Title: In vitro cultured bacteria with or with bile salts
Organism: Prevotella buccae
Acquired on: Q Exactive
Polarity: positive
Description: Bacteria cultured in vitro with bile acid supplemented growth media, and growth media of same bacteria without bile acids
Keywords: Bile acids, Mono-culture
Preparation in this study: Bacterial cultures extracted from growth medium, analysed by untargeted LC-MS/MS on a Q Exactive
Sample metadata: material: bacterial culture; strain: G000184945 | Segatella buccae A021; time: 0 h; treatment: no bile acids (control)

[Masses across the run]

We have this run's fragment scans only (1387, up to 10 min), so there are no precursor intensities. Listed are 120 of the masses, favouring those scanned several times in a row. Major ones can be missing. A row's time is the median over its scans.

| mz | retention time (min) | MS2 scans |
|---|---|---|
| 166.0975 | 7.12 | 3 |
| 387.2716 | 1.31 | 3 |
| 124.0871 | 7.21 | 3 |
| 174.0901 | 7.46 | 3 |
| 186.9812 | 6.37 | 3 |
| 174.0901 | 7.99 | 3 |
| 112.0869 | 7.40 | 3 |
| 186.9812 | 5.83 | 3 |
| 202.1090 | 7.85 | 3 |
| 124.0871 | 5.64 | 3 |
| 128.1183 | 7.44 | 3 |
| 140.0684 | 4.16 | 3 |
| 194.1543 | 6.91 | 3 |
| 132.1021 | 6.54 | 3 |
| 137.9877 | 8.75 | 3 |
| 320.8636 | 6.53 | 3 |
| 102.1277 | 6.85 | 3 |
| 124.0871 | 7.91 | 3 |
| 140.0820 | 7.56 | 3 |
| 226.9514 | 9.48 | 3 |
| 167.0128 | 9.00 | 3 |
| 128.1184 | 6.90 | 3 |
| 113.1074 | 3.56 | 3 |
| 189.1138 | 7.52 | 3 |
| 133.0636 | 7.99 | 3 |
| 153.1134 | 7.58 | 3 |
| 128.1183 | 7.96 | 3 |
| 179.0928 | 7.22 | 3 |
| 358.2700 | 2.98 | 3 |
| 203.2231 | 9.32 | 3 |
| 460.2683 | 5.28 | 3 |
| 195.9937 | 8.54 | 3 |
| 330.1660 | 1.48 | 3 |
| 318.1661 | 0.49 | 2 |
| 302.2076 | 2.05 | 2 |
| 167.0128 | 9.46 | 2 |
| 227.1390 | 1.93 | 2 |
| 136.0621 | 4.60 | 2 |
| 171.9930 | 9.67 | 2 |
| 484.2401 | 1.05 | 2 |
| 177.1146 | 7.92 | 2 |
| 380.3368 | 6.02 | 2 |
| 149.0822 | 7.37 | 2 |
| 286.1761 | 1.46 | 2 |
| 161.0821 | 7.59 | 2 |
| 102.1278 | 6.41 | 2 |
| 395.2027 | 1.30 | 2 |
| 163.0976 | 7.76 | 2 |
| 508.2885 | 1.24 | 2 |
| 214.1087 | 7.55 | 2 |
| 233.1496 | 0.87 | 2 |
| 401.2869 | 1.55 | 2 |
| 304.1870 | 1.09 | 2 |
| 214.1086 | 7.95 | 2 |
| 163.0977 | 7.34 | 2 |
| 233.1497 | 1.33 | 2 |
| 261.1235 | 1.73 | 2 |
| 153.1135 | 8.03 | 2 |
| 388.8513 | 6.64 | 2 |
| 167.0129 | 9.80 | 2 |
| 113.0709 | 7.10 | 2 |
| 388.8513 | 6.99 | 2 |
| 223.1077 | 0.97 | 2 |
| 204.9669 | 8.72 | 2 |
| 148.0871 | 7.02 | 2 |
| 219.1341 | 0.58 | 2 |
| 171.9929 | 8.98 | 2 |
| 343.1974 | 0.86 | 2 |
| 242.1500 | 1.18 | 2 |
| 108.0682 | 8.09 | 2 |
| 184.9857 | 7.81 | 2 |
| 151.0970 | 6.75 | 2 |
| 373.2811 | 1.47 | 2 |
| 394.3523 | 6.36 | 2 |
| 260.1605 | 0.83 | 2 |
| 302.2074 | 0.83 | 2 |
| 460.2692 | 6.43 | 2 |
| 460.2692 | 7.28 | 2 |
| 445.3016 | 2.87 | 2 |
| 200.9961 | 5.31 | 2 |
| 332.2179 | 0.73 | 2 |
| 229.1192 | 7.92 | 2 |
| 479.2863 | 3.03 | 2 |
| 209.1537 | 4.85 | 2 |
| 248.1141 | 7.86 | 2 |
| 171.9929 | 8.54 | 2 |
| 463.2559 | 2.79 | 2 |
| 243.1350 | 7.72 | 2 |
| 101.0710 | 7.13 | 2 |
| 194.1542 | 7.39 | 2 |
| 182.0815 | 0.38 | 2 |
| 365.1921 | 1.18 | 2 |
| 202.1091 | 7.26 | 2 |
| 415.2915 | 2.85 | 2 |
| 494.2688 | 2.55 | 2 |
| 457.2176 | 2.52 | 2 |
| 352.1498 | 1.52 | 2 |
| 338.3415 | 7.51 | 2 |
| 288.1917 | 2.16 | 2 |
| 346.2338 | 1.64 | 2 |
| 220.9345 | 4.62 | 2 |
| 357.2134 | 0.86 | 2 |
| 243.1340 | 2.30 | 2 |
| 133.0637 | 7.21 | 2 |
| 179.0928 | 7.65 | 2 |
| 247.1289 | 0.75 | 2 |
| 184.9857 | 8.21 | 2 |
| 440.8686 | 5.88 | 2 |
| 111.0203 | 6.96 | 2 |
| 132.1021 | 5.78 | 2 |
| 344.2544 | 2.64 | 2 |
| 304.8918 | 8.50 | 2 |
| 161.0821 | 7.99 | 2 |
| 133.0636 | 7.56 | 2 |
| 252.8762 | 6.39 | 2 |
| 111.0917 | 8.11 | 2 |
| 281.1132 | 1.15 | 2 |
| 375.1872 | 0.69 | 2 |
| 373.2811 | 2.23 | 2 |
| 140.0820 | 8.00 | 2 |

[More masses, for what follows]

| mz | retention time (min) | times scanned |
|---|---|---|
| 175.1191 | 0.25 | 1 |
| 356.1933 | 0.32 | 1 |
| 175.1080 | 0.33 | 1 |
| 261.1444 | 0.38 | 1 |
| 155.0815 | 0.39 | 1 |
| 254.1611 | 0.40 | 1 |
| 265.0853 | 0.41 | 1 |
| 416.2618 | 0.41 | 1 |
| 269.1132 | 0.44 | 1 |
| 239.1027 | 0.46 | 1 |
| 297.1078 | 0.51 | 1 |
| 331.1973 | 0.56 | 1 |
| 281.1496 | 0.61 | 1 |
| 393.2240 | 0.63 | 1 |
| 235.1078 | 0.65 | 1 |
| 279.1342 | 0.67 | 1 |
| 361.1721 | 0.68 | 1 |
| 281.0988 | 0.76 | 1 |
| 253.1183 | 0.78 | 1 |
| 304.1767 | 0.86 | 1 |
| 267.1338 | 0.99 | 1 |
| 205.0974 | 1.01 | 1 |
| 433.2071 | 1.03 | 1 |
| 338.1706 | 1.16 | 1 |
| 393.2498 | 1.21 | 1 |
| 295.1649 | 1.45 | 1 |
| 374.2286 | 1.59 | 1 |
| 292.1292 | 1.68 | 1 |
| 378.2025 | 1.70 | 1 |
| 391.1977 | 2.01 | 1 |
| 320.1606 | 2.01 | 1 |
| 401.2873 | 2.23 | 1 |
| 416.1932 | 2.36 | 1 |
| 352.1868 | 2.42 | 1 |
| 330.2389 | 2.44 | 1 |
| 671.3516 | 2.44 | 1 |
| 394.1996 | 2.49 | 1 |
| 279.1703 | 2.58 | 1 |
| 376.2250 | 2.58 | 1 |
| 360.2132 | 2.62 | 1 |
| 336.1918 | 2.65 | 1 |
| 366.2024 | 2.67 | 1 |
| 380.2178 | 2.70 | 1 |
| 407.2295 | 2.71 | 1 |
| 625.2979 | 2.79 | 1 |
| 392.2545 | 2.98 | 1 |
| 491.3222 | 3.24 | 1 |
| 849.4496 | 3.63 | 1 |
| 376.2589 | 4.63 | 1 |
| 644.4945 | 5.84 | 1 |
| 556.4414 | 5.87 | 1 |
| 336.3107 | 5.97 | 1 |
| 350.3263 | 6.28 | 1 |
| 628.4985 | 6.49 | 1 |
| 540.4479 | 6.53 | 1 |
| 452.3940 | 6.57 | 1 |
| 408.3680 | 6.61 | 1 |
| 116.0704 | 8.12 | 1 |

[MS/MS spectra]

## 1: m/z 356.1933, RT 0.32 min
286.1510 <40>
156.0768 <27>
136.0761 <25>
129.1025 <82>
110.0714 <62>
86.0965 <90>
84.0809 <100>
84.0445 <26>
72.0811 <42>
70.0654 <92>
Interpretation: [M+H]+ of C15H25N5O5; a weak lead is CC(C)CC(NC(=O)C(CO)NC(=O)C(N)Cc1cnc[nH]1)C(=O)O or something close to it. (p = 0.50).
Peak formulas, by exact mass: 286.1510 C11H20N5O4+ loss of C4H6O; 156.0768 C6H10N3O2+; 136.0761 C8H10NO+; 129.1025 C6H13N2O+; 110.0714 C5H8N3+; 86.0965 C5H12N+; 84.0809 C5H10N+; 84.0445 C4H6NO+; 72.0811 C4H10N+; 70.0654 C4H8N+

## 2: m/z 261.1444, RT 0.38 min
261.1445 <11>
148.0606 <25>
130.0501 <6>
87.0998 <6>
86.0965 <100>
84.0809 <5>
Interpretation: C11H20N2O5, seen as [M+H]+. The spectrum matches Leu-Glu, CC(C)CC(N)C(=O)NC(CCC(=O)O)C(=O)O (MSI level 2). A positional isomer or stereoisomer could give the same spectrum. Class: Organic acids and derivatives > Carboxylic acids and derivatives.
Peak formulas, by exact mass: 261.1445 C11H21N2O5+ (precursor); 148.0606 C5H10NO4+; 130.0501 C5H8NO3+; 86.0965 C5H12N+; 84.0809 C5H10N+

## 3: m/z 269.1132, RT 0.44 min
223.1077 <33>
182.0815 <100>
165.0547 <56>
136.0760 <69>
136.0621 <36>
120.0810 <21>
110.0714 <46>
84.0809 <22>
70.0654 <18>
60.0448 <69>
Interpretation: Formula C12H16N2O5, ion [M+H]+. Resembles Ser-Tyr (c1cc(CC(NC(=O)C(N)CO)C(=O)O)ccc1O) but not peak for peak; possibly an isomer. Class: Carboxylic acids and derivatives.
Peak formulas, by exact mass: 223.1077 C11H15N2O3+ loss of CH2O2; 182.0815 C9H12NO3+ loss of C3H5NO2; 165.0547 C9H9O3+; 136.0760 C8H10NO+; 60.0448 C2H6NO+

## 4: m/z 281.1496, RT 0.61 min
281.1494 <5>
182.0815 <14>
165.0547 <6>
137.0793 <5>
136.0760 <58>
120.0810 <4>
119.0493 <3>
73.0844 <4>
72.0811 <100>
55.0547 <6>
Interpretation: Val-Tyr, C14H20N2O4, [M+H]+, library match (level 2). SMILES CC(C)C(N)C(=O)NC(Cc1ccc(O)cc1)C(=O)O. (Organic acids and derivatives / Carboxylic acids and derivatives).
Peak formulas, by exact mass: 281.1494 C14H21N2O4+ (precursor); 182.0815 C9H12NO3+ (piece *NC(Cc1ccc(O)cc1)C(=O)O); 165.0547 C9H9O3+ (piece *C(Cc1ccc(O)cc1)C(=O)O); 136.0760 C8H10NO+ tyrosine immonium; 119.0493 C8H7O+; 72.0811 C4H10N+ valine immonium; 55.0547 C4H7+

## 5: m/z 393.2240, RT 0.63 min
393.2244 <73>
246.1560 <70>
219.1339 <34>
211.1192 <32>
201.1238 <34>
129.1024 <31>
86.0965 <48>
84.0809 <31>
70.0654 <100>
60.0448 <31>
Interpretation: [M+H]+ of C18H28N6O4; a weak lead is Ala-Arg-Phe, CC(N)C(=O)NC(CCCN=C(N)N)C(=O)NC(Cc1ccccc1)C(=O)O or something close to it. (p = 0.52). Likely class: Polypeptides.
Peak formulas, by exact mass: 393.2244 C18H29N6O4+ (precursor); 246.1560 C9H20N5O3+; 219.1339 C9H19N2O4+; 211.1192 C9H15N4O2+; 201.1238 C9H17N2O3+; 129.1024 C6H13N2O+; 86.0965 C5H12N+; 84.0809 C5H10N+; 70.0654 C4H8N+; 60.0448 C2H6NO+
Candidates for C18H28N6O4 [M+H]+, with the chance of each: 0.18 Ala-Arg-Phe, CC(N)C(=O)NC(CCCN=C(N)N)C(=O)NC(Cc1ccccc1)C(=O)O; 0.12 Phe-Ala-Arg, CC(NC(=O)C(N)Cc1ccccc1)C(=O)NC(CCCNC(=N)N)C(=O)O; 0.70 something else

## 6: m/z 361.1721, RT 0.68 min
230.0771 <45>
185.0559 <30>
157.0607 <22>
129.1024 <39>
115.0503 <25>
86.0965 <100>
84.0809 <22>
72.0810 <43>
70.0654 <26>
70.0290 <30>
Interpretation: [M+H]+ of C14H24N4O7; a weak lead is Leu-Asn-Asp, CC(C)CC(N)C(=O)NC(CC(N)=O)C(=O)NC(CC(=O)O)C(=O)O or something close to it. (p = 0.51).
Peak formulas, by exact mass: 230.0771 C8H12N3O5+; 185.0559 C7H9N2O4+; 157.0607 C6H9N2O3+; 129.1024 C6H13N2O+; 115.0503 C4H7N2O2+; 86.0965 C5H12N+; 84.0809 C5H10N+; 72.0810 C4H10N+; 70.0654 C4H8N+; 70.0290 C3H4NO+

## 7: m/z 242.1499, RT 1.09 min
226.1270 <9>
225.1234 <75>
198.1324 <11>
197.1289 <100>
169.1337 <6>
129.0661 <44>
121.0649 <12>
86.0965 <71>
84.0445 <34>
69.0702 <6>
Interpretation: [M+H]+ of C11H19N3O3; a weak lead is CC(C)CC1NC(=O)C(CCC(N)=O)NC1=O or something close to it. (p = 0.63). Likely class: Carboxylic acids and derivatives.
Peak formulas, by exact mass: 225.1234 C11H17N2O3+ loss of NH3; 197.1289 C10H17N2O2+ loss of CH3NO; 169.1337 C9H17N2O+ loss of C2H3NO2; 129.0661 C5H9N2O2+; 121.0649 C8H9O+; 86.0965 C5H12N+; 84.0445 C4H6NO+; 69.0702 C5H9+

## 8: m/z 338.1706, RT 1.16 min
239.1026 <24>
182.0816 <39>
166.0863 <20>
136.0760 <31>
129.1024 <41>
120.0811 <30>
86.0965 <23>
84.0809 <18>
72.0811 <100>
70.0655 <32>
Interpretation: [M+H]+ of C16H23N3O5; a weak lead is Val-Gly-Tyr, CC(C)C(N)C(=O)NCC(=O)NC(Cc1ccc(O)cc1)C(=O)O or something close to it. (p = 0.52).
Peak formulas, by exact mass: 239.1026 C11H15N2O4+ loss of C5H9NO; 182.0816 C9H12NO3+; 166.0863 C9H12NO2+; 136.0760 C8H10NO+; 129.1024 C6H13N2O+; 120.0811 C8H10N+; 86.0965 C5H12N+; 84.0809 C5H10N+; 72.0811 C4H10N+; 70.0655 C4H8N+
Candidates for C16H23N3O5 [M+H]+, with the chance of each: 0.34 Val-Gly-Tyr, CC(C)C(N)C(=O)NCC(=O)NC(Cc1ccc(O)cc1)C(=O)O; 0.08 Gly-Val-Tyr, CC(C)C(NC(=O)CN)C(=O)NC(Cc1ccc(O)cc1)C(=O)O; 0.58 something else

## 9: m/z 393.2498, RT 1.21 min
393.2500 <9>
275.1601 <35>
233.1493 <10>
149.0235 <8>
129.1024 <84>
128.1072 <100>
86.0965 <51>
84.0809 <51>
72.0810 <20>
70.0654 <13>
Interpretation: [M+H]+ of C20H32N4O4; a weak lead is Lys-Val-Phe, CC(C)C(NC(=O)C(N)CCCCN)C(=O)NC(Cc1ccccc1)C(=O)O or something close to it. (p = 0.51). Likely class: Polypeptides.
Peak formulas, by exact mass: 393.2500 C20H33N4O4+ (precursor); 233.1493 C10H21N2O4+; 149.0235 C8H5O3+; 129.1024 C6H13N2O+; 128.1072 C7H14NO+; 86.0965 C5H12N+; 84.0809 C5H10N+; 72.0810 C4H10N+; 70.0654 C4H8N+
Candidates for C20H32N4O4 [M+H]+, with the chance of each: 0.16 Lys-Val-Phe, CC(C)C(NC(=O)C(N)CCCCN)C(=O)NC(Cc1ccccc1)C(=O)O; 0.84 something else

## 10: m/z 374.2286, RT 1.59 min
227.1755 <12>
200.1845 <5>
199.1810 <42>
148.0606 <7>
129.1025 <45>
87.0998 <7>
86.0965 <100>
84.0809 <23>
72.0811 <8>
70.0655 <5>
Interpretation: [M+H]+ of C17H31N3O6; a weak lead is Ile-Ile-Glu, CCC(C)C(N)C(=O)NC(C(=O)NC(CCC(=O)O)C(=O)O)C(C)CC or something close to it. (p = 0.51).
Peak formulas, by exact mass: 227.1755 C12H23N2O2+; 199.1810 C11H23N2O+; 148.0606 C5H10NO4+; 129.1025 C6H13N2O+; 86.0965 C5H12N+; 84.0809 C5H10N+; 72.0811 C4H10N+; 70.0655 C4H8N+
Candidates for C17H31N3O6 [M+H]+, with the chance of each: 0.16 Ile-Ile-Glu, CCC(C)C(N)C(=O)NC(C(=O)NC(CCC(=O)O)C(=O)O)C(C)CC; 0.10 Leu-Leu-Glu, CC(C)CC(N)C(=O)NC(CC(C)C)C(=O)NC(CCC(=O)O)C(=O)O; 0.07 Ile-Leu-Glu, CCC(C)C(N)C(=O)NC(CC(C)C)C(=O)NC(CCC(=O)O)C(=O)O; 0.05 Leu-Ile-Glu, CCC(C)C(NC(=O)C(N)CC(C)C)C(=O)NC(CCC(=O)O)C(=O)O; 0.62 something else

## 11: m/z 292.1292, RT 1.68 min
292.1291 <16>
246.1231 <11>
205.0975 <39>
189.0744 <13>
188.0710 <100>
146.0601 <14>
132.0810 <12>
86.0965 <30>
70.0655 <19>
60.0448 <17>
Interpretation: [M+H]+ of C14H17N3O4; probably NC(CO)C(=O)NC(Cc1c[nH]c2ccccc12)C(=O)O or a near isomer. (p = 0.73). Likely class: Carboxylic acids and derivatives.
Peak formulas, by exact mass: 292.1291 C14H18N3O4+ (precursor); 246.1231 C13H16N3O2+ loss of CH2O2; 205.0975 C11H13N2O2+ loss of C3H5NO2; 188.0710 C11H10NO2+; 146.0601 C9H8NO+; 132.0810 C9H10N+; 86.0965 C5H12N+; 70.0655 C4H8N+; 60.0448 C2H6NO+

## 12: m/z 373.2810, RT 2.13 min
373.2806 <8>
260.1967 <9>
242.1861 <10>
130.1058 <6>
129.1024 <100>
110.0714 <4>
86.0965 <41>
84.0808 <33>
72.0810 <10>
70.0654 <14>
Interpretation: [M+H]+ of C18H36N4O4; a weak lead is Lys-Ile-Leu, CCC(C)C(NC(=O)C(N)CCCCN)C(=O)NC(CC(C)C)C(=O)O or something close to it. (p = 0.52). Likely class: Polypeptides.
Peak formulas, by exact mass: 373.2806 C18H37N4O4+ (precursor); 260.1967 C12H26N3O3+; 242.1861 C12H24N3O2+; 129.1024 C6H13N2O+; 86.0965 C5H12N+; 84.0808 C5H10N+; 72.0810 C4H10N+; 70.0654 C4H8N+

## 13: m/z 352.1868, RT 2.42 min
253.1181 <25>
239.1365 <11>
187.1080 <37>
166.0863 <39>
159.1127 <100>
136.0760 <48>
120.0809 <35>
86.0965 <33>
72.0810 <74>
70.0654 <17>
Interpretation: [M+H]+ of C17H25N3O5; a weak lead is Val-Ser-Phe, CC(C)C(N)C(=O)NC(CO)C(=O)NC(Cc1ccccc1)C(=O)O or something close to it. (p = 0.70). Likely class: Polypeptides.
Peak formulas, by exact mass: 253.1181 C12H17N2O4+ loss of C5H9NO; 187.1080 C8H15N2O3+; 166.0863 C9H12NO2+; 159.1127 C7H15N2O2+; 136.0760 C8H10NO+; 120.0809 C8H10N+; 86.0965 C5H12N+; 72.0810 C4H10N+; 70.0654 C4H8N+

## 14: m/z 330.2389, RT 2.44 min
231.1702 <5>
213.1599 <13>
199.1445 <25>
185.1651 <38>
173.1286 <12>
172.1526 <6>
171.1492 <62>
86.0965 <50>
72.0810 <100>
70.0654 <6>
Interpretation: [M+H]+ of C16H31N3O4; a weak lead is Val-Val-Ile, CCC(C)C(NC(=O)C(NC(=O)C(N)C(C)C)C(C)C)C(=O)O or something close to it. (p = 0.53). Likely class: Polypeptides.
Peak formulas, by exact mass: 231.1702 C11H23N2O3+ loss of C5H9NO; 213.1599 C11H21N2O2+; 199.1445 C10H19N2O2+; 185.1651 C10H21N2O+; 173.1286 C8H17N2O2+; 171.1492 C9H19N2O+; 86.0965 C5H12N+; 72.0810 C4H10N+; 70.0654 C4H8N+
Candidates for C16H31N3O4 [M+H]+, with the chance of each: 0.21 Val-Val-Ile, CCC(C)C(NC(=O)C(NC(=O)C(N)C(C)C)C(C)C)C(=O)O; 0.13 Val-Ile-Val, CCC(C)C(NC(=O)C(N)C(C)C)C(=O)NC(C(=O)O)C(C)C; 0.66 something else

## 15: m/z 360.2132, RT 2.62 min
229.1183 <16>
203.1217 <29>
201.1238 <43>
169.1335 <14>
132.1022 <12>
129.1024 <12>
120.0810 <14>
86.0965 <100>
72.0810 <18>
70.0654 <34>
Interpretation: [M+H]+ of C16H29N3O6; a weak lead is Leu-Asp-Ile, CCC(C)C(NC(=O)C(CC(=O)O)NC(=O)C(N)CC(C)C)C(=O)O or something close to it. (p = 0.51).
Peak formulas, by exact mass: 229.1183 C10H17N2O4+; 201.1238 C9H17N2O3+; 169.1335 C9H17N2O+; 132.1022 C6H14NO2+; 129.1024 C6H13N2O+; 120.0810 C8H10N+; 86.0965 C5H12N+; 72.0810 C4H10N+; 70.0654 C4H8N+

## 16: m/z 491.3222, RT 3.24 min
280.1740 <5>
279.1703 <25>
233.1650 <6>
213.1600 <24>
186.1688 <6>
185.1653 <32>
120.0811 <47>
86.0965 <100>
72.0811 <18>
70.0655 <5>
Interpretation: [M+H]+ of C26H42N4O5; a weak lead is CC(C)CC(N)C(=O)NC(CC(C)C)C(=O)NC(C(=O)NC(Cc1ccccc1)C(=O)O)C(C)C or something close to it. (p = 0.53). Likely class: Polypeptides.
Peak formulas, by exact mass: 279.1703 C15H23N2O3+; 233.1650 C14H21N2O+; 213.1600 C11H21N2O2+; 185.1653 C10H21N2O+; 120.0811 C8H10N+; 86.0965 C5H12N+; 72.0811 C4H10N+; 70.0655 C4H8N+

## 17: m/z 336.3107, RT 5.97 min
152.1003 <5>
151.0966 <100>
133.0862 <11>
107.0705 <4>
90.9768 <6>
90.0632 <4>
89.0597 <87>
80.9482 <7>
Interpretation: [M+NH4]+ of C18H38O4; probably Triethylene Glycol Monododecyl Ether, CCCCCCCCCCCCOCCOCCOCCO or a near isomer. (p = 0.78). Likely class: Organooxygen compounds.
Peak formulas, by exact mass: 151.0966 C6H15O4+

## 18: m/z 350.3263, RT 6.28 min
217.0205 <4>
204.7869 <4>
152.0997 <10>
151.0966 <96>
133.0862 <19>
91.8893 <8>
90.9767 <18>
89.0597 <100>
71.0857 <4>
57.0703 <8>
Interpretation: [M+NH4]+ of C19H40O4; a weak lead is 2-[2-(2-tridecoxyethoxy)ethoxy]ethanol, CCCCCCCCCCCCCOCCOCCOCCO or something close to it. This scan alone may not settle the call. (p = 0.50).
Peak formulas, by exact mass: 151.0966 C6H15O4+; 71.0857 C5H11+; 57.0703 C4H9+
Candidates for C19H40O4 [M+NH4]+, with the chance of each: 0.31 2-[2-(2-tridecoxyethoxy)ethoxy]ethanol, CCCCCCCCCCCCCOCCOCCOCCO; 0.04 2-[2-(2-tridecan-2-yloxyethoxy)ethoxy]ethanol, CCCCCCCCCCCC(C)OCCOCCOCCO; 0.03 2-[2-[2-(11-methyldodecoxy)ethoxy]ethoxy]ethanol, CC(C)CCCCCCCCCCOCCOCCOCCO; 0.62 something else

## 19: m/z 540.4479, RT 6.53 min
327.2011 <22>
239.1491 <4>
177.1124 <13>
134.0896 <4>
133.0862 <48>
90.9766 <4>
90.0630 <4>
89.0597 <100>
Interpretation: [M+NH4]+ of C28H58O8; a weak lead is CCCCCCCCCCCCCCOCCOCCOCCOCCOCCOCCOCCO or something close to it. (p = 0.59). Likely class: Organooxygen compounds.
Peak formulas, by exact mass: 327.2011 C14H31O8+

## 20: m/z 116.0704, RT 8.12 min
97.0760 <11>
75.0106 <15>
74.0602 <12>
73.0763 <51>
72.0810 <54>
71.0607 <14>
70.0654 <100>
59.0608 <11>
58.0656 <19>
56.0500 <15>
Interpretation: Likely Proline, O=C(O)C1CCCN1 (C5H9NO2, [M+H]+). (p = 0.70).
Peak formulas, by exact mass: 74.0602 C3H8NO+ loss of C2H2O; 72.0810 C4H10N+ loss of CO2; 70.0654 C4H8N+ pyrrolinium (proline/pyrrolidine immonium); 58.0656 C3H8N+ loss of C2H2O2; 56.0500 C3H6N+ loss of C2H4O2
Candidates for C5H9NO2 [M+H]+, with the chance of each: 0.70 Proline, O=C(O)C1CCCN1; 0.05 2-(prop-1-enylamino)acetic acid, CC=CNCC(=O)O; 0.25 something else

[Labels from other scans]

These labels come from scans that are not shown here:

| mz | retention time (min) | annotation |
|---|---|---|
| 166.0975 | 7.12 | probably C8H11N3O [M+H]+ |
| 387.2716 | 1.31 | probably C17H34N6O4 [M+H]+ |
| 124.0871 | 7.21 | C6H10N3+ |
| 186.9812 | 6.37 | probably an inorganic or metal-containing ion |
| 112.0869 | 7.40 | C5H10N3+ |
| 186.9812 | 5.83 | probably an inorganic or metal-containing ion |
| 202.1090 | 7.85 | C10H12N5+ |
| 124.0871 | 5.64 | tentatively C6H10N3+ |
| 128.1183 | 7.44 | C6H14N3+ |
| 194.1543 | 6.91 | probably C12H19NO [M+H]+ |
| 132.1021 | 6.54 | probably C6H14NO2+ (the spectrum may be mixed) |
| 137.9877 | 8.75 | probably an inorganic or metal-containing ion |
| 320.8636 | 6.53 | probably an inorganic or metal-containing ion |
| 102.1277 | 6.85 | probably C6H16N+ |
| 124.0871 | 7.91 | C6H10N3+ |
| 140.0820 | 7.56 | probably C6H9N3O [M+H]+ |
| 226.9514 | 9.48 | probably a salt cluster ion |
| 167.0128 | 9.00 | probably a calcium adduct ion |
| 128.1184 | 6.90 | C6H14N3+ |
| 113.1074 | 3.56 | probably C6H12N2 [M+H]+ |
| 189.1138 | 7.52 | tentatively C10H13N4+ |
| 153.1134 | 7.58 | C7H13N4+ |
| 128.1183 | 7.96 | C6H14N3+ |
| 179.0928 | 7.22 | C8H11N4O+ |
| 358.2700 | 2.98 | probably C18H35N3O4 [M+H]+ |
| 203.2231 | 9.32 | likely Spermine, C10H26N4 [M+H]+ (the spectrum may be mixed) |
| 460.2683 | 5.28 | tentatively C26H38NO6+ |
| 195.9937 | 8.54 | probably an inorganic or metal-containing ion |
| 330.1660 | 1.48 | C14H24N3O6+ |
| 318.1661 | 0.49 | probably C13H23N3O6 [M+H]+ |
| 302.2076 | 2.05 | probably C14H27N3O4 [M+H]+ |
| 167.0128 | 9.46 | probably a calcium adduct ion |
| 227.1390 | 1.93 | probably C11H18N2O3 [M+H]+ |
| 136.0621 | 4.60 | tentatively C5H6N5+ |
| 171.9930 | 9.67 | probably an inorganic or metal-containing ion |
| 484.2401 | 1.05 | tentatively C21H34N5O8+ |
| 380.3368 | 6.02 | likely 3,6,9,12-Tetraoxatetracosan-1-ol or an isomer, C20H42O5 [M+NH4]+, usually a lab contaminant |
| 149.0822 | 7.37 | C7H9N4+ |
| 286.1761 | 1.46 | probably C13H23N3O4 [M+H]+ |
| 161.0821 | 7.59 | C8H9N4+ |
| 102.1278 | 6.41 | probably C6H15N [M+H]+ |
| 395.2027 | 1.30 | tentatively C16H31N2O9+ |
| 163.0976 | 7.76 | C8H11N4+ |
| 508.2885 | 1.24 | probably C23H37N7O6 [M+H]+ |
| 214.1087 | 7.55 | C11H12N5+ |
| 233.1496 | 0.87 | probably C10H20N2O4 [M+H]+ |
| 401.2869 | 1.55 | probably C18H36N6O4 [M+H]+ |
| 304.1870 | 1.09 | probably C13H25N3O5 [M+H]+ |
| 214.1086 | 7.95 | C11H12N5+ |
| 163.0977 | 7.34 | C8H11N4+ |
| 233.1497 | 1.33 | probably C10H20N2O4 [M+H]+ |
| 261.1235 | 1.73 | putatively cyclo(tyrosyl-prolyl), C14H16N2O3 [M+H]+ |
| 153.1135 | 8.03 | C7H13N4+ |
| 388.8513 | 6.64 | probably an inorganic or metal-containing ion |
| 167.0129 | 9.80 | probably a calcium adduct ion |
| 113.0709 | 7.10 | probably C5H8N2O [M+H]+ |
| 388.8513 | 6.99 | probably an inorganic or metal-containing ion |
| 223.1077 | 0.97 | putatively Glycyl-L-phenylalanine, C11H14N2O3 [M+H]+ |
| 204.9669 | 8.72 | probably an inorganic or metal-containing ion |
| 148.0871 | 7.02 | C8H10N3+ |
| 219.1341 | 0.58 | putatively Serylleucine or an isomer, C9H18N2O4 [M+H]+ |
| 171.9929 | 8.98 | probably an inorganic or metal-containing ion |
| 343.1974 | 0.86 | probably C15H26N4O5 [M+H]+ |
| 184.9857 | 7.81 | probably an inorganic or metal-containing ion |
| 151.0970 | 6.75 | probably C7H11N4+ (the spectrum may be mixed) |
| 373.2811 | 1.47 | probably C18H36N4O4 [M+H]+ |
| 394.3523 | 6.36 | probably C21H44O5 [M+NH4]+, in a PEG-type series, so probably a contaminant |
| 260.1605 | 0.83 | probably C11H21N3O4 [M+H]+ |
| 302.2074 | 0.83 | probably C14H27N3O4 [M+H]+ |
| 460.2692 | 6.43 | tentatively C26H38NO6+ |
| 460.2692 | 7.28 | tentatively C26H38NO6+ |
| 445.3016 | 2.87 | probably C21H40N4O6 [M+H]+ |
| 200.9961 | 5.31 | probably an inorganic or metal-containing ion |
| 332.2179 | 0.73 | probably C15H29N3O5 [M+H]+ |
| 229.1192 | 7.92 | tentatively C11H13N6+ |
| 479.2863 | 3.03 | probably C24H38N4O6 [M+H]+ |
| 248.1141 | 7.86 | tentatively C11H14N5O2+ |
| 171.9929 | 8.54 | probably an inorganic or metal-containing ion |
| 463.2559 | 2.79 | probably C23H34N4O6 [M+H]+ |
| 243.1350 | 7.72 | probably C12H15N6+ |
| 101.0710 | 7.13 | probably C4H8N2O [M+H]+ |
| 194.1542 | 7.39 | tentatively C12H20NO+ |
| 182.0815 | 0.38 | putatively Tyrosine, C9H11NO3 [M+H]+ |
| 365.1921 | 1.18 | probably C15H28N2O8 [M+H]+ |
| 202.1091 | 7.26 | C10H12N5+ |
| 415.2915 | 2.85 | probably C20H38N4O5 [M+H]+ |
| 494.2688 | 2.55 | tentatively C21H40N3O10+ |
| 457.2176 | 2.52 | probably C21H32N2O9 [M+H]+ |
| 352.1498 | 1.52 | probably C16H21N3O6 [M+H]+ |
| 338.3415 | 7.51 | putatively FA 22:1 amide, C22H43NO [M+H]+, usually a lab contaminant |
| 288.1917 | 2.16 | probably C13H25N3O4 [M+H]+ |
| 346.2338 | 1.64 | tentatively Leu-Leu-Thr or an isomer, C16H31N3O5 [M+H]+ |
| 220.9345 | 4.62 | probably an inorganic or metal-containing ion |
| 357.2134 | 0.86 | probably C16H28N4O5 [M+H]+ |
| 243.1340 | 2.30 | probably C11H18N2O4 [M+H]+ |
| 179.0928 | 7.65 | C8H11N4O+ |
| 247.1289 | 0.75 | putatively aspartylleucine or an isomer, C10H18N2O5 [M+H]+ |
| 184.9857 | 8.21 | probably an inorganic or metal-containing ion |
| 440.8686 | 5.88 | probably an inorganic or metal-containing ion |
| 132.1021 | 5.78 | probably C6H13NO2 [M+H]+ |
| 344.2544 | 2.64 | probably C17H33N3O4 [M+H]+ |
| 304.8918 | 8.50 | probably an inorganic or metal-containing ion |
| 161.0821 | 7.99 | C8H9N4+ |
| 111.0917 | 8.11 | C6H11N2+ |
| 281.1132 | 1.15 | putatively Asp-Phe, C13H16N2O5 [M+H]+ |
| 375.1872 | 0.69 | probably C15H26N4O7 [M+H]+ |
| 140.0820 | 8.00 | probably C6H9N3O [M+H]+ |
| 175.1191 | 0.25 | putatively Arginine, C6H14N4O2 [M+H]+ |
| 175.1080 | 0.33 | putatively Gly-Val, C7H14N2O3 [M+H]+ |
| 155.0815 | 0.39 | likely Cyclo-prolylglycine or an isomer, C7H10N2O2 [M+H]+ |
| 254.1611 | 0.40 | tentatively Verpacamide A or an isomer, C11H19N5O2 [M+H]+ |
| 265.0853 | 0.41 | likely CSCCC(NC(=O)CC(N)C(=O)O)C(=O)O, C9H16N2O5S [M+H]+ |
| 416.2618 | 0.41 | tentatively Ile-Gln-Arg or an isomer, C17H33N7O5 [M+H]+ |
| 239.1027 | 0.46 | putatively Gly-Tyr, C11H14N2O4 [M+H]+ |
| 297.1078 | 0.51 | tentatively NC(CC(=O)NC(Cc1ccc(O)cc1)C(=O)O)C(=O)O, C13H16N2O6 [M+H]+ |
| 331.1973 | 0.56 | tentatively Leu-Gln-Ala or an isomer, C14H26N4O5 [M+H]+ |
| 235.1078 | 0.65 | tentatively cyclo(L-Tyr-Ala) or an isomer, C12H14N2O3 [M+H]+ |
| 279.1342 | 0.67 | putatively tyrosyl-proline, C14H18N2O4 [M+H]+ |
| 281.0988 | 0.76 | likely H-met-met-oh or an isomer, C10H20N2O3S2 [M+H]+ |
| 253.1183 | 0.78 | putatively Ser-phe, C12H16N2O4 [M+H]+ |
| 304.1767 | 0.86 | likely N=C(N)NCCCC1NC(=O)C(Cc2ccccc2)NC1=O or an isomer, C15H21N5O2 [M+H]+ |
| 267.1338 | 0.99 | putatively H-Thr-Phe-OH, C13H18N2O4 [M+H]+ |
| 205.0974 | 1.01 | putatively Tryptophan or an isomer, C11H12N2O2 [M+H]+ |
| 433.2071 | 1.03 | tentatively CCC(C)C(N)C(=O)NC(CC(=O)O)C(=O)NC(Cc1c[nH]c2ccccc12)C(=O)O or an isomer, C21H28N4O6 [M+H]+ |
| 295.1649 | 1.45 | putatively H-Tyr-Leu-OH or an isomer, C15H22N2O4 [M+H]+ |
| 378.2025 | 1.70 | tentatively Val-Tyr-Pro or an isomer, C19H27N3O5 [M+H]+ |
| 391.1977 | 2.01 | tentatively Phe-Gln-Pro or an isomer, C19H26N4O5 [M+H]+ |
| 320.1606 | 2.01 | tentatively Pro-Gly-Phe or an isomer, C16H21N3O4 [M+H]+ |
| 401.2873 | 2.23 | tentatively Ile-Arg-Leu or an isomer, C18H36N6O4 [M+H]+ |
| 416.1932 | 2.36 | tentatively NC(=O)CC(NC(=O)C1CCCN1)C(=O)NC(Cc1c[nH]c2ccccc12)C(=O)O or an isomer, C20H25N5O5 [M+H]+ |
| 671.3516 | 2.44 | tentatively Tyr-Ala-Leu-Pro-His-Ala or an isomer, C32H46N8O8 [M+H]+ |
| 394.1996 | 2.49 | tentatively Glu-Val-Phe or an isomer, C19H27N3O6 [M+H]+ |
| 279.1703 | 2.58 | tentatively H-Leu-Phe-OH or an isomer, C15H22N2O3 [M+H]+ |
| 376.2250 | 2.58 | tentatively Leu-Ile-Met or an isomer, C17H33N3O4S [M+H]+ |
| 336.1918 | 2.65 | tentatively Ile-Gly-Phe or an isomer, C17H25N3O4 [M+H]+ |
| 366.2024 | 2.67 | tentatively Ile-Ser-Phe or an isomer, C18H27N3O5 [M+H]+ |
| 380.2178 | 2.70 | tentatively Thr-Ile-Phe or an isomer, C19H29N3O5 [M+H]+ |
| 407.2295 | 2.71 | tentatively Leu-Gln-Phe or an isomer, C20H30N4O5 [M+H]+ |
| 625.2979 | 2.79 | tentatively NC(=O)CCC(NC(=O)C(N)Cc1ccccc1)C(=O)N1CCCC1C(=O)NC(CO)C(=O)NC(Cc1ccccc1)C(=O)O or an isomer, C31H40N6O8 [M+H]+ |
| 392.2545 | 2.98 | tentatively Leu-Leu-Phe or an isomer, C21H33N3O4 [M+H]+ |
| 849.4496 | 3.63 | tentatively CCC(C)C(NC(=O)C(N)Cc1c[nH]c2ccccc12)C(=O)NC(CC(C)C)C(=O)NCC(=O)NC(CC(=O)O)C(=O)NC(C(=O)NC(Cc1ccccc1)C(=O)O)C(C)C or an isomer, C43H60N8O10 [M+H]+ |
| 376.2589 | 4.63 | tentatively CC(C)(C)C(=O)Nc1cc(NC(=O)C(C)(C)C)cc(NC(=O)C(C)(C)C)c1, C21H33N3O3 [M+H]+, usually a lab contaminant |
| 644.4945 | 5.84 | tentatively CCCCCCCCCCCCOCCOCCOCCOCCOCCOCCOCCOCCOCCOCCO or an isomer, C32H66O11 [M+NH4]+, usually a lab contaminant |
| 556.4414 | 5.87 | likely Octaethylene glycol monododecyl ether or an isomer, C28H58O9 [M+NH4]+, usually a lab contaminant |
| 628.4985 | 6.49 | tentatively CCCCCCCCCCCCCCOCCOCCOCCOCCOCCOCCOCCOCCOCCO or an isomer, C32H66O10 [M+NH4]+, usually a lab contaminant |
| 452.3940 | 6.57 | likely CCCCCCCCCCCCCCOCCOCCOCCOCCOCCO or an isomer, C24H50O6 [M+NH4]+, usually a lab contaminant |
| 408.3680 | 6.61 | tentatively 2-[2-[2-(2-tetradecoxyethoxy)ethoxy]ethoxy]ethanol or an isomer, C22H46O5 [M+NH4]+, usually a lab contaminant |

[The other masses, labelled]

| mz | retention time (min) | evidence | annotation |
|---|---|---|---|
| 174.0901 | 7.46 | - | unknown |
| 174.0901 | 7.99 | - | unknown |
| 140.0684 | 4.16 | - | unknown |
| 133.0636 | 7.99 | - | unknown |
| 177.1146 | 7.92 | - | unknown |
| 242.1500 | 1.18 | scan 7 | tentatively CC(C)CC1NC(=O)C(CCC(N)=O)NC1=O or an isomer, C11H19N3O3 [M+H]+ |
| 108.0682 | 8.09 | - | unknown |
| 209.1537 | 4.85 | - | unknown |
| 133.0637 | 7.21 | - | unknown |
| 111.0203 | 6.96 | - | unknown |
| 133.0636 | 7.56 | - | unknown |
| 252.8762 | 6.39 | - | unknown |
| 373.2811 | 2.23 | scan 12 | tentatively Lys-Ile-Leu or an isomer, C18H36N4O4 [M+H]+ |
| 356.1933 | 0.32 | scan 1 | tentatively CC(C)CC(NC(=O)C(CO)NC(=O)C(N)Cc1cnc[nH]1)C(=O)O or an isomer, C15H25N5O5 [M+H]+ |
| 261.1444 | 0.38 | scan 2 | putatively Leu-Glu or an isomer, C11H20N2O5 [M+H]+ |
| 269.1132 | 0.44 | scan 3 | tentatively Ser-Tyr or an isomer, C12H16N2O5 [M+H]+ |
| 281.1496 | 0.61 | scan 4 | putatively Val-Tyr, C14H20N2O4 [M+H]+ |
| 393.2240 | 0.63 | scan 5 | tentatively Ala-Arg-Phe or an isomer, C18H28N6O4 [M+H]+ |
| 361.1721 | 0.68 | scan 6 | tentatively Leu-Asn-Asp or an isomer, C14H24N4O7 [M+H]+ |
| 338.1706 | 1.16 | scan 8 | tentatively Val-Gly-Tyr or an isomer, C16H23N3O5 [M+H]+ |
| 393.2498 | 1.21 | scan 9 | tentatively Lys-Val-Phe or an isomer, C20H32N4O4 [M+H]+ |
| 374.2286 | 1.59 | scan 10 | tentatively Ile-Ile-Glu or an isomer, C17H31N3O6 [M+H]+ |
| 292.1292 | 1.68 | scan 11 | likely NC(CO)C(=O)NC(Cc1c[nH]c2ccccc12)C(=O)O or an isomer, C14H17N3O4 [M+H]+ |
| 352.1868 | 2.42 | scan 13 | tentatively Val-Ser-Phe or an isomer, C17H25N3O5 [M+H]+ |
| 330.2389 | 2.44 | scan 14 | tentatively Val-Val-Ile or an isomer, C16H31N3O4 [M+H]+ |
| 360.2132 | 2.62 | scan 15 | tentatively Leu-Asp-Ile or an isomer, C16H29N3O6 [M+H]+ |
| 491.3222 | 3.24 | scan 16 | tentatively CC(C)CC(N)C(=O)NC(CC(C)C)C(=O)NC(C(=O)NC(Cc1ccccc1)C(=O)O)C(C)C or an isomer, C26H42N4O5 [M+H]+ |
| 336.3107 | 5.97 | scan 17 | likely Triethylene Glycol Monododecyl Ether or an isomer, C18H38O4 [M+NH4]+, usually a lab contaminant |
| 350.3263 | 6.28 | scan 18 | tentatively 2-[2-(2-tridecoxyethoxy)ethoxy]ethanol or an isomer, C19H40O4 [M+NH4]+, usually a lab contaminant |
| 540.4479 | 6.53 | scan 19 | tentatively CCCCCCCCCCCCCCOCCOCCOCCOCCOCCOCCOCCO or an isomer, C28H58O8 [M+NH4]+, usually a lab contaminant |
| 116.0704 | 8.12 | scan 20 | likely Proline, C5H9NO2 [M+H]+ |

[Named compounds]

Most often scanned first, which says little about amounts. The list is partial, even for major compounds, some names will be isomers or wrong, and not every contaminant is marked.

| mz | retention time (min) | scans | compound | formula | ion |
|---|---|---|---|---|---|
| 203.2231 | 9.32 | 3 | likely Spermine (the spectrum may be mixed) | C10H26N4 | [M+H]+ |
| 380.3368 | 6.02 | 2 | likely 3,6,9,12-Tetraoxatetracosan-1-ol or an isomer, usually a lab contaminant | C20H42O5 | [M+NH4]+ |
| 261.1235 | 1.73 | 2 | putatively cyclo(tyrosyl-prolyl) | C14H16N2O3 | [M+H]+ |
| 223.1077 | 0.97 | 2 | putatively Glycyl-L-phenylalanine | C11H14N2O3 | [M+H]+ |
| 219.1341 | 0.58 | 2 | putatively Serylleucine or an isomer | C9H18N2O4 | [M+H]+ |
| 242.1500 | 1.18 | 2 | tentatively CC(C)CC1NC(=O)C(CCC(N)=O)NC1=O or an isomer | C11H19N3O3 | [M+H]+ |
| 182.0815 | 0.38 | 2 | putatively Tyrosine | C9H11NO3 | [M+H]+ |
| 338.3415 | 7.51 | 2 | putatively FA 22:1 amide, usually a lab contaminant | C22H43NO | [M+H]+ |
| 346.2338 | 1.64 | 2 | tentatively Leu-Leu-Thr or an isomer | C16H31N3O5 | [M+H]+ |
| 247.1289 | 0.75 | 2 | putatively aspartylleucine or an isomer | C10H18N2O5 | [M+H]+ |
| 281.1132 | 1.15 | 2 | putatively Asp-Phe | C13H16N2O5 | [M+H]+ |
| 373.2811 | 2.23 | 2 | tentatively Lys-Ile-Leu or an isomer | C18H36N4O4 | [M+H]+ |
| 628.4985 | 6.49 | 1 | tentatively CCCCCCCCCCCCCCOCCOCCOCCOCCOCCOCCOCCOCCOCCO or an isomer, usually a lab contaminant | C32H66O10 | [M+NH4]+ |
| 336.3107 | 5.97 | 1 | likely Triethylene Glycol Monododecyl Ether or an isomer, usually a lab contaminant | C18H38O4 | [M+NH4]+ |
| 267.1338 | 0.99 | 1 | putatively H-Thr-Phe-OH | C13H18N2O4 | [M+H]+ |
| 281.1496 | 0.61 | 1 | putatively Val-Tyr | C14H20N2O4 | [M+H]+ |
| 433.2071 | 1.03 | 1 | tentatively CCC(C)C(N)C(=O)NC(CC(=O)O)C(=O)NC(Cc1c[nH]c2ccccc12)C(=O)O or an isomer | C21H28N4O6 | [M+H]+ |
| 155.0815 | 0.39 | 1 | likely Cyclo-prolylglycine or an isomer | C7H10N2O2 | [M+H]+ |
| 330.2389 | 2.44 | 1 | tentatively Val-Val-Ile or an isomer | C16H31N3O4 | [M+H]+ |
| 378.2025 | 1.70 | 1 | tentatively Val-Tyr-Pro or an isomer | C19H27N3O5 | [M+H]+ |
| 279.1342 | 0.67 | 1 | putatively tyrosyl-proline | C14H18N2O4 | [M+H]+ |
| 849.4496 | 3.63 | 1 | tentatively CCC(C)C(NC(=O)C(N)Cc1c[nH]c2ccccc12)C(=O)NC(CC(C)C)C(=O)NCC(=O)NC(CC(=O)O)C(=O)NC(C(=O)NC(Cc1ccccc1)C(=O)O)C(C)C or an isomer | C43H60N8O10 | [M+H]+ |
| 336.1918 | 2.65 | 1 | tentatively Ile-Gly-Phe or an isomer | C17H25N3O4 | [M+H]+ |
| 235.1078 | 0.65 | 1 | tentatively cyclo(L-Tyr-Ala) or an isomer | C12H14N2O3 | [M+H]+ |
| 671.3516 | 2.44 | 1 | tentatively Tyr-Ala-Leu-Pro-His-Ala or an isomer | C32H46N8O8 | [M+H]+ |
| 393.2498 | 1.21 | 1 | tentatively Lys-Val-Phe or an isomer | C20H32N4O4 | [M+H]+ |
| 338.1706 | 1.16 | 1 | tentatively Val-Gly-Tyr or an isomer | C16H23N3O5 | [M+H]+ |
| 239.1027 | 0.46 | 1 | putatively Gly-Tyr | C11H14N2O4 | [M+H]+ |
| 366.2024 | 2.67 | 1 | tentatively Ile-Ser-Phe or an isomer | C18H27N3O5 | [M+H]+ |
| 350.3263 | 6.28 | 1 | tentatively 2-[2-(2-tridecoxyethoxy)ethoxy]ethanol or an isomer, usually a lab contaminant | C19H40O4 | [M+NH4]+ |
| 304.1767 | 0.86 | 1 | likely N=C(N)NCCCC1NC(=O)C(Cc2ccccc2)NC1=O or an isomer | C15H21N5O2 | [M+H]+ |
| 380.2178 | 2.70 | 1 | tentatively Thr-Ile-Phe or an isomer | C19H29N3O5 | [M+H]+ |
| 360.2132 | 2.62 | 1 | tentatively Leu-Asp-Ile or an isomer | C16H29N3O6 | [M+H]+ |
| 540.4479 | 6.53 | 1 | tentatively CCCCCCCCCCCCCCOCCOCCOCCOCCOCCOCCOCCO or an isomer, usually a lab contaminant | C28H58O8 | [M+NH4]+ |
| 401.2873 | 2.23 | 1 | tentatively Ile-Arg-Leu or an isomer | C18H36N6O4 | [M+H]+ |
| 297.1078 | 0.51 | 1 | tentatively NC(CC(=O)NC(Cc1ccc(O)cc1)C(=O)O)C(=O)O | C13H16N2O6 | [M+H]+ |
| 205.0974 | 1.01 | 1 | putatively Tryptophan or an isomer | C11H12N2O2 | [M+H]+ |
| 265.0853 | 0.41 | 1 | likely CSCCC(NC(=O)CC(N)C(=O)O)C(=O)O | C9H16N2O5S | [M+H]+ |
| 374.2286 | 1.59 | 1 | tentatively Ile-Ile-Glu or an isomer | C17H31N3O6 | [M+H]+ |
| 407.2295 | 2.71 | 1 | tentatively Leu-Gln-Phe or an isomer | C20H30N4O5 | [M+H]+ |
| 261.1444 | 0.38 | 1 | putatively Leu-Glu or an isomer | C11H20N2O5 | [M+H]+ |
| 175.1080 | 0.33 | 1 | putatively Gly-Val | C7H14N2O3 | [M+H]+ |
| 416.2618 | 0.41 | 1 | tentatively Ile-Gln-Arg or an isomer | C17H33N7O5 | [M+H]+ |
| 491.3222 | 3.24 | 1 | tentatively CC(C)CC(N)C(=O)NC(CC(C)C)C(=O)NC(C(=O)NC(Cc1ccccc1)C(=O)O)C(C)C or an isomer | C26H42N4O5 | [M+H]+ |
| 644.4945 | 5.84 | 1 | tentatively CCCCCCCCCCCCOCCOCCOCCOCCOCCOCCOCCOCCOCCOCCO or an isomer, usually a lab contaminant | C32H66O11 | [M+NH4]+ |
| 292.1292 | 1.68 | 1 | likely NC(CO)C(=O)NC(Cc1c[nH]c2ccccc12)C(=O)O or an isomer | C14H17N3O4 | [M+H]+ |
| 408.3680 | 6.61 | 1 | tentatively 2-[2-[2-(2-tetradecoxyethoxy)ethoxy]ethoxy]ethanol or an isomer, usually a lab contaminant | C22H46O5 | [M+NH4]+ |
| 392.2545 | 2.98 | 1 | tentatively Leu-Leu-Phe or an isomer | C21H33N3O4 | [M+H]+ |
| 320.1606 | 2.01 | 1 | tentatively Pro-Gly-Phe or an isomer | C16H21N3O4 | [M+H]+ |
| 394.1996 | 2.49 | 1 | tentatively Glu-Val-Phe or an isomer | C19H27N3O6 | [M+H]+ |
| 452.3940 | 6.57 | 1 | likely CCCCCCCCCCCCCCOCCOCCOCCOCCOCCO or an isomer, usually a lab contaminant | C24H50O6 | [M+NH4]+ |
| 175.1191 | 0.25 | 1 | putatively Arginine | C6H14N4O2 | [M+H]+ |
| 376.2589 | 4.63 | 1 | tentatively CC(C)(C)C(=O)Nc1cc(NC(=O)C(C)(C)C)cc(NC(=O)C(C)(C)C)c1, usually a lab contaminant | C21H33N3O3 | [M+H]+ |
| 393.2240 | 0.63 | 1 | tentatively Ala-Arg-Phe or an isomer | C18H28N6O4 | [M+H]+ |
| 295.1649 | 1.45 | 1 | putatively H-Tyr-Leu-OH or an isomer | C15H22N2O4 | [M+H]+ |
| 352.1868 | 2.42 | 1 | tentatively Val-Ser-Phe or an isomer | C17H25N3O5 | [M+H]+ |
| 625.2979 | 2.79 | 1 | tentatively NC(=O)CCC(NC(=O)C(N)Cc1ccccc1)C(=O)N1CCCC1C(=O)NC(CO)C(=O)NC(Cc1ccccc1)C(=O)O or an isomer | C31H40N6O8 | [M+H]+ |
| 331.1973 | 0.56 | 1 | tentatively Leu-Gln-Ala or an isomer | C14H26N4O5 | [M+H]+ |
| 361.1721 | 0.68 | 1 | tentatively Leu-Asn-Asp or an isomer | C14H24N4O7 | [M+H]+ |
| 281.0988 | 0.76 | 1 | likely H-met-met-oh or an isomer | C10H20N2O3S2 | [M+H]+ |
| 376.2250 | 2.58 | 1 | tentatively Leu-Ile-Met or an isomer | C17H33N3O4S | [M+H]+ |
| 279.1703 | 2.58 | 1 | tentatively H-Leu-Phe-OH or an isomer | C15H22N2O3 | [M+H]+ |
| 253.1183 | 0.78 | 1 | putatively Ser-phe | C12H16N2O4 | [M+H]+ |
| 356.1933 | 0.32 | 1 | tentatively CC(C)CC(NC(=O)C(CO)NC(=O)C(N)Cc1cnc[nH]1)C(=O)O or an isomer | C15H25N5O5 | [M+H]+ |
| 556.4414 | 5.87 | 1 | likely Octaethylene glycol monododecyl ether or an isomer, usually a lab contaminant | C28H58O9 | [M+NH4]+ |
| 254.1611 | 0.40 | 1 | tentatively Verpacamide A or an isomer | C11H19N5O2 | [M+H]+ |
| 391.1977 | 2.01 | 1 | tentatively Phe-Gln-Pro or an isomer | C19H26N4O5 | [M+H]+ |
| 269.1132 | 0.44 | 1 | tentatively Ser-Tyr or an isomer | C12H16N2O5 | [M+H]+ |
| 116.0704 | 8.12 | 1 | likely Proline | C5H9NO2 | [M+H]+ |
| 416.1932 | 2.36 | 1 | tentatively NC(=O)CC(NC(=O)C1CCCN1)C(=O)NC(Cc1c[nH]c2ccccc12)C(=O)O or an isomer | C20H25N5O5 | [M+H]+ |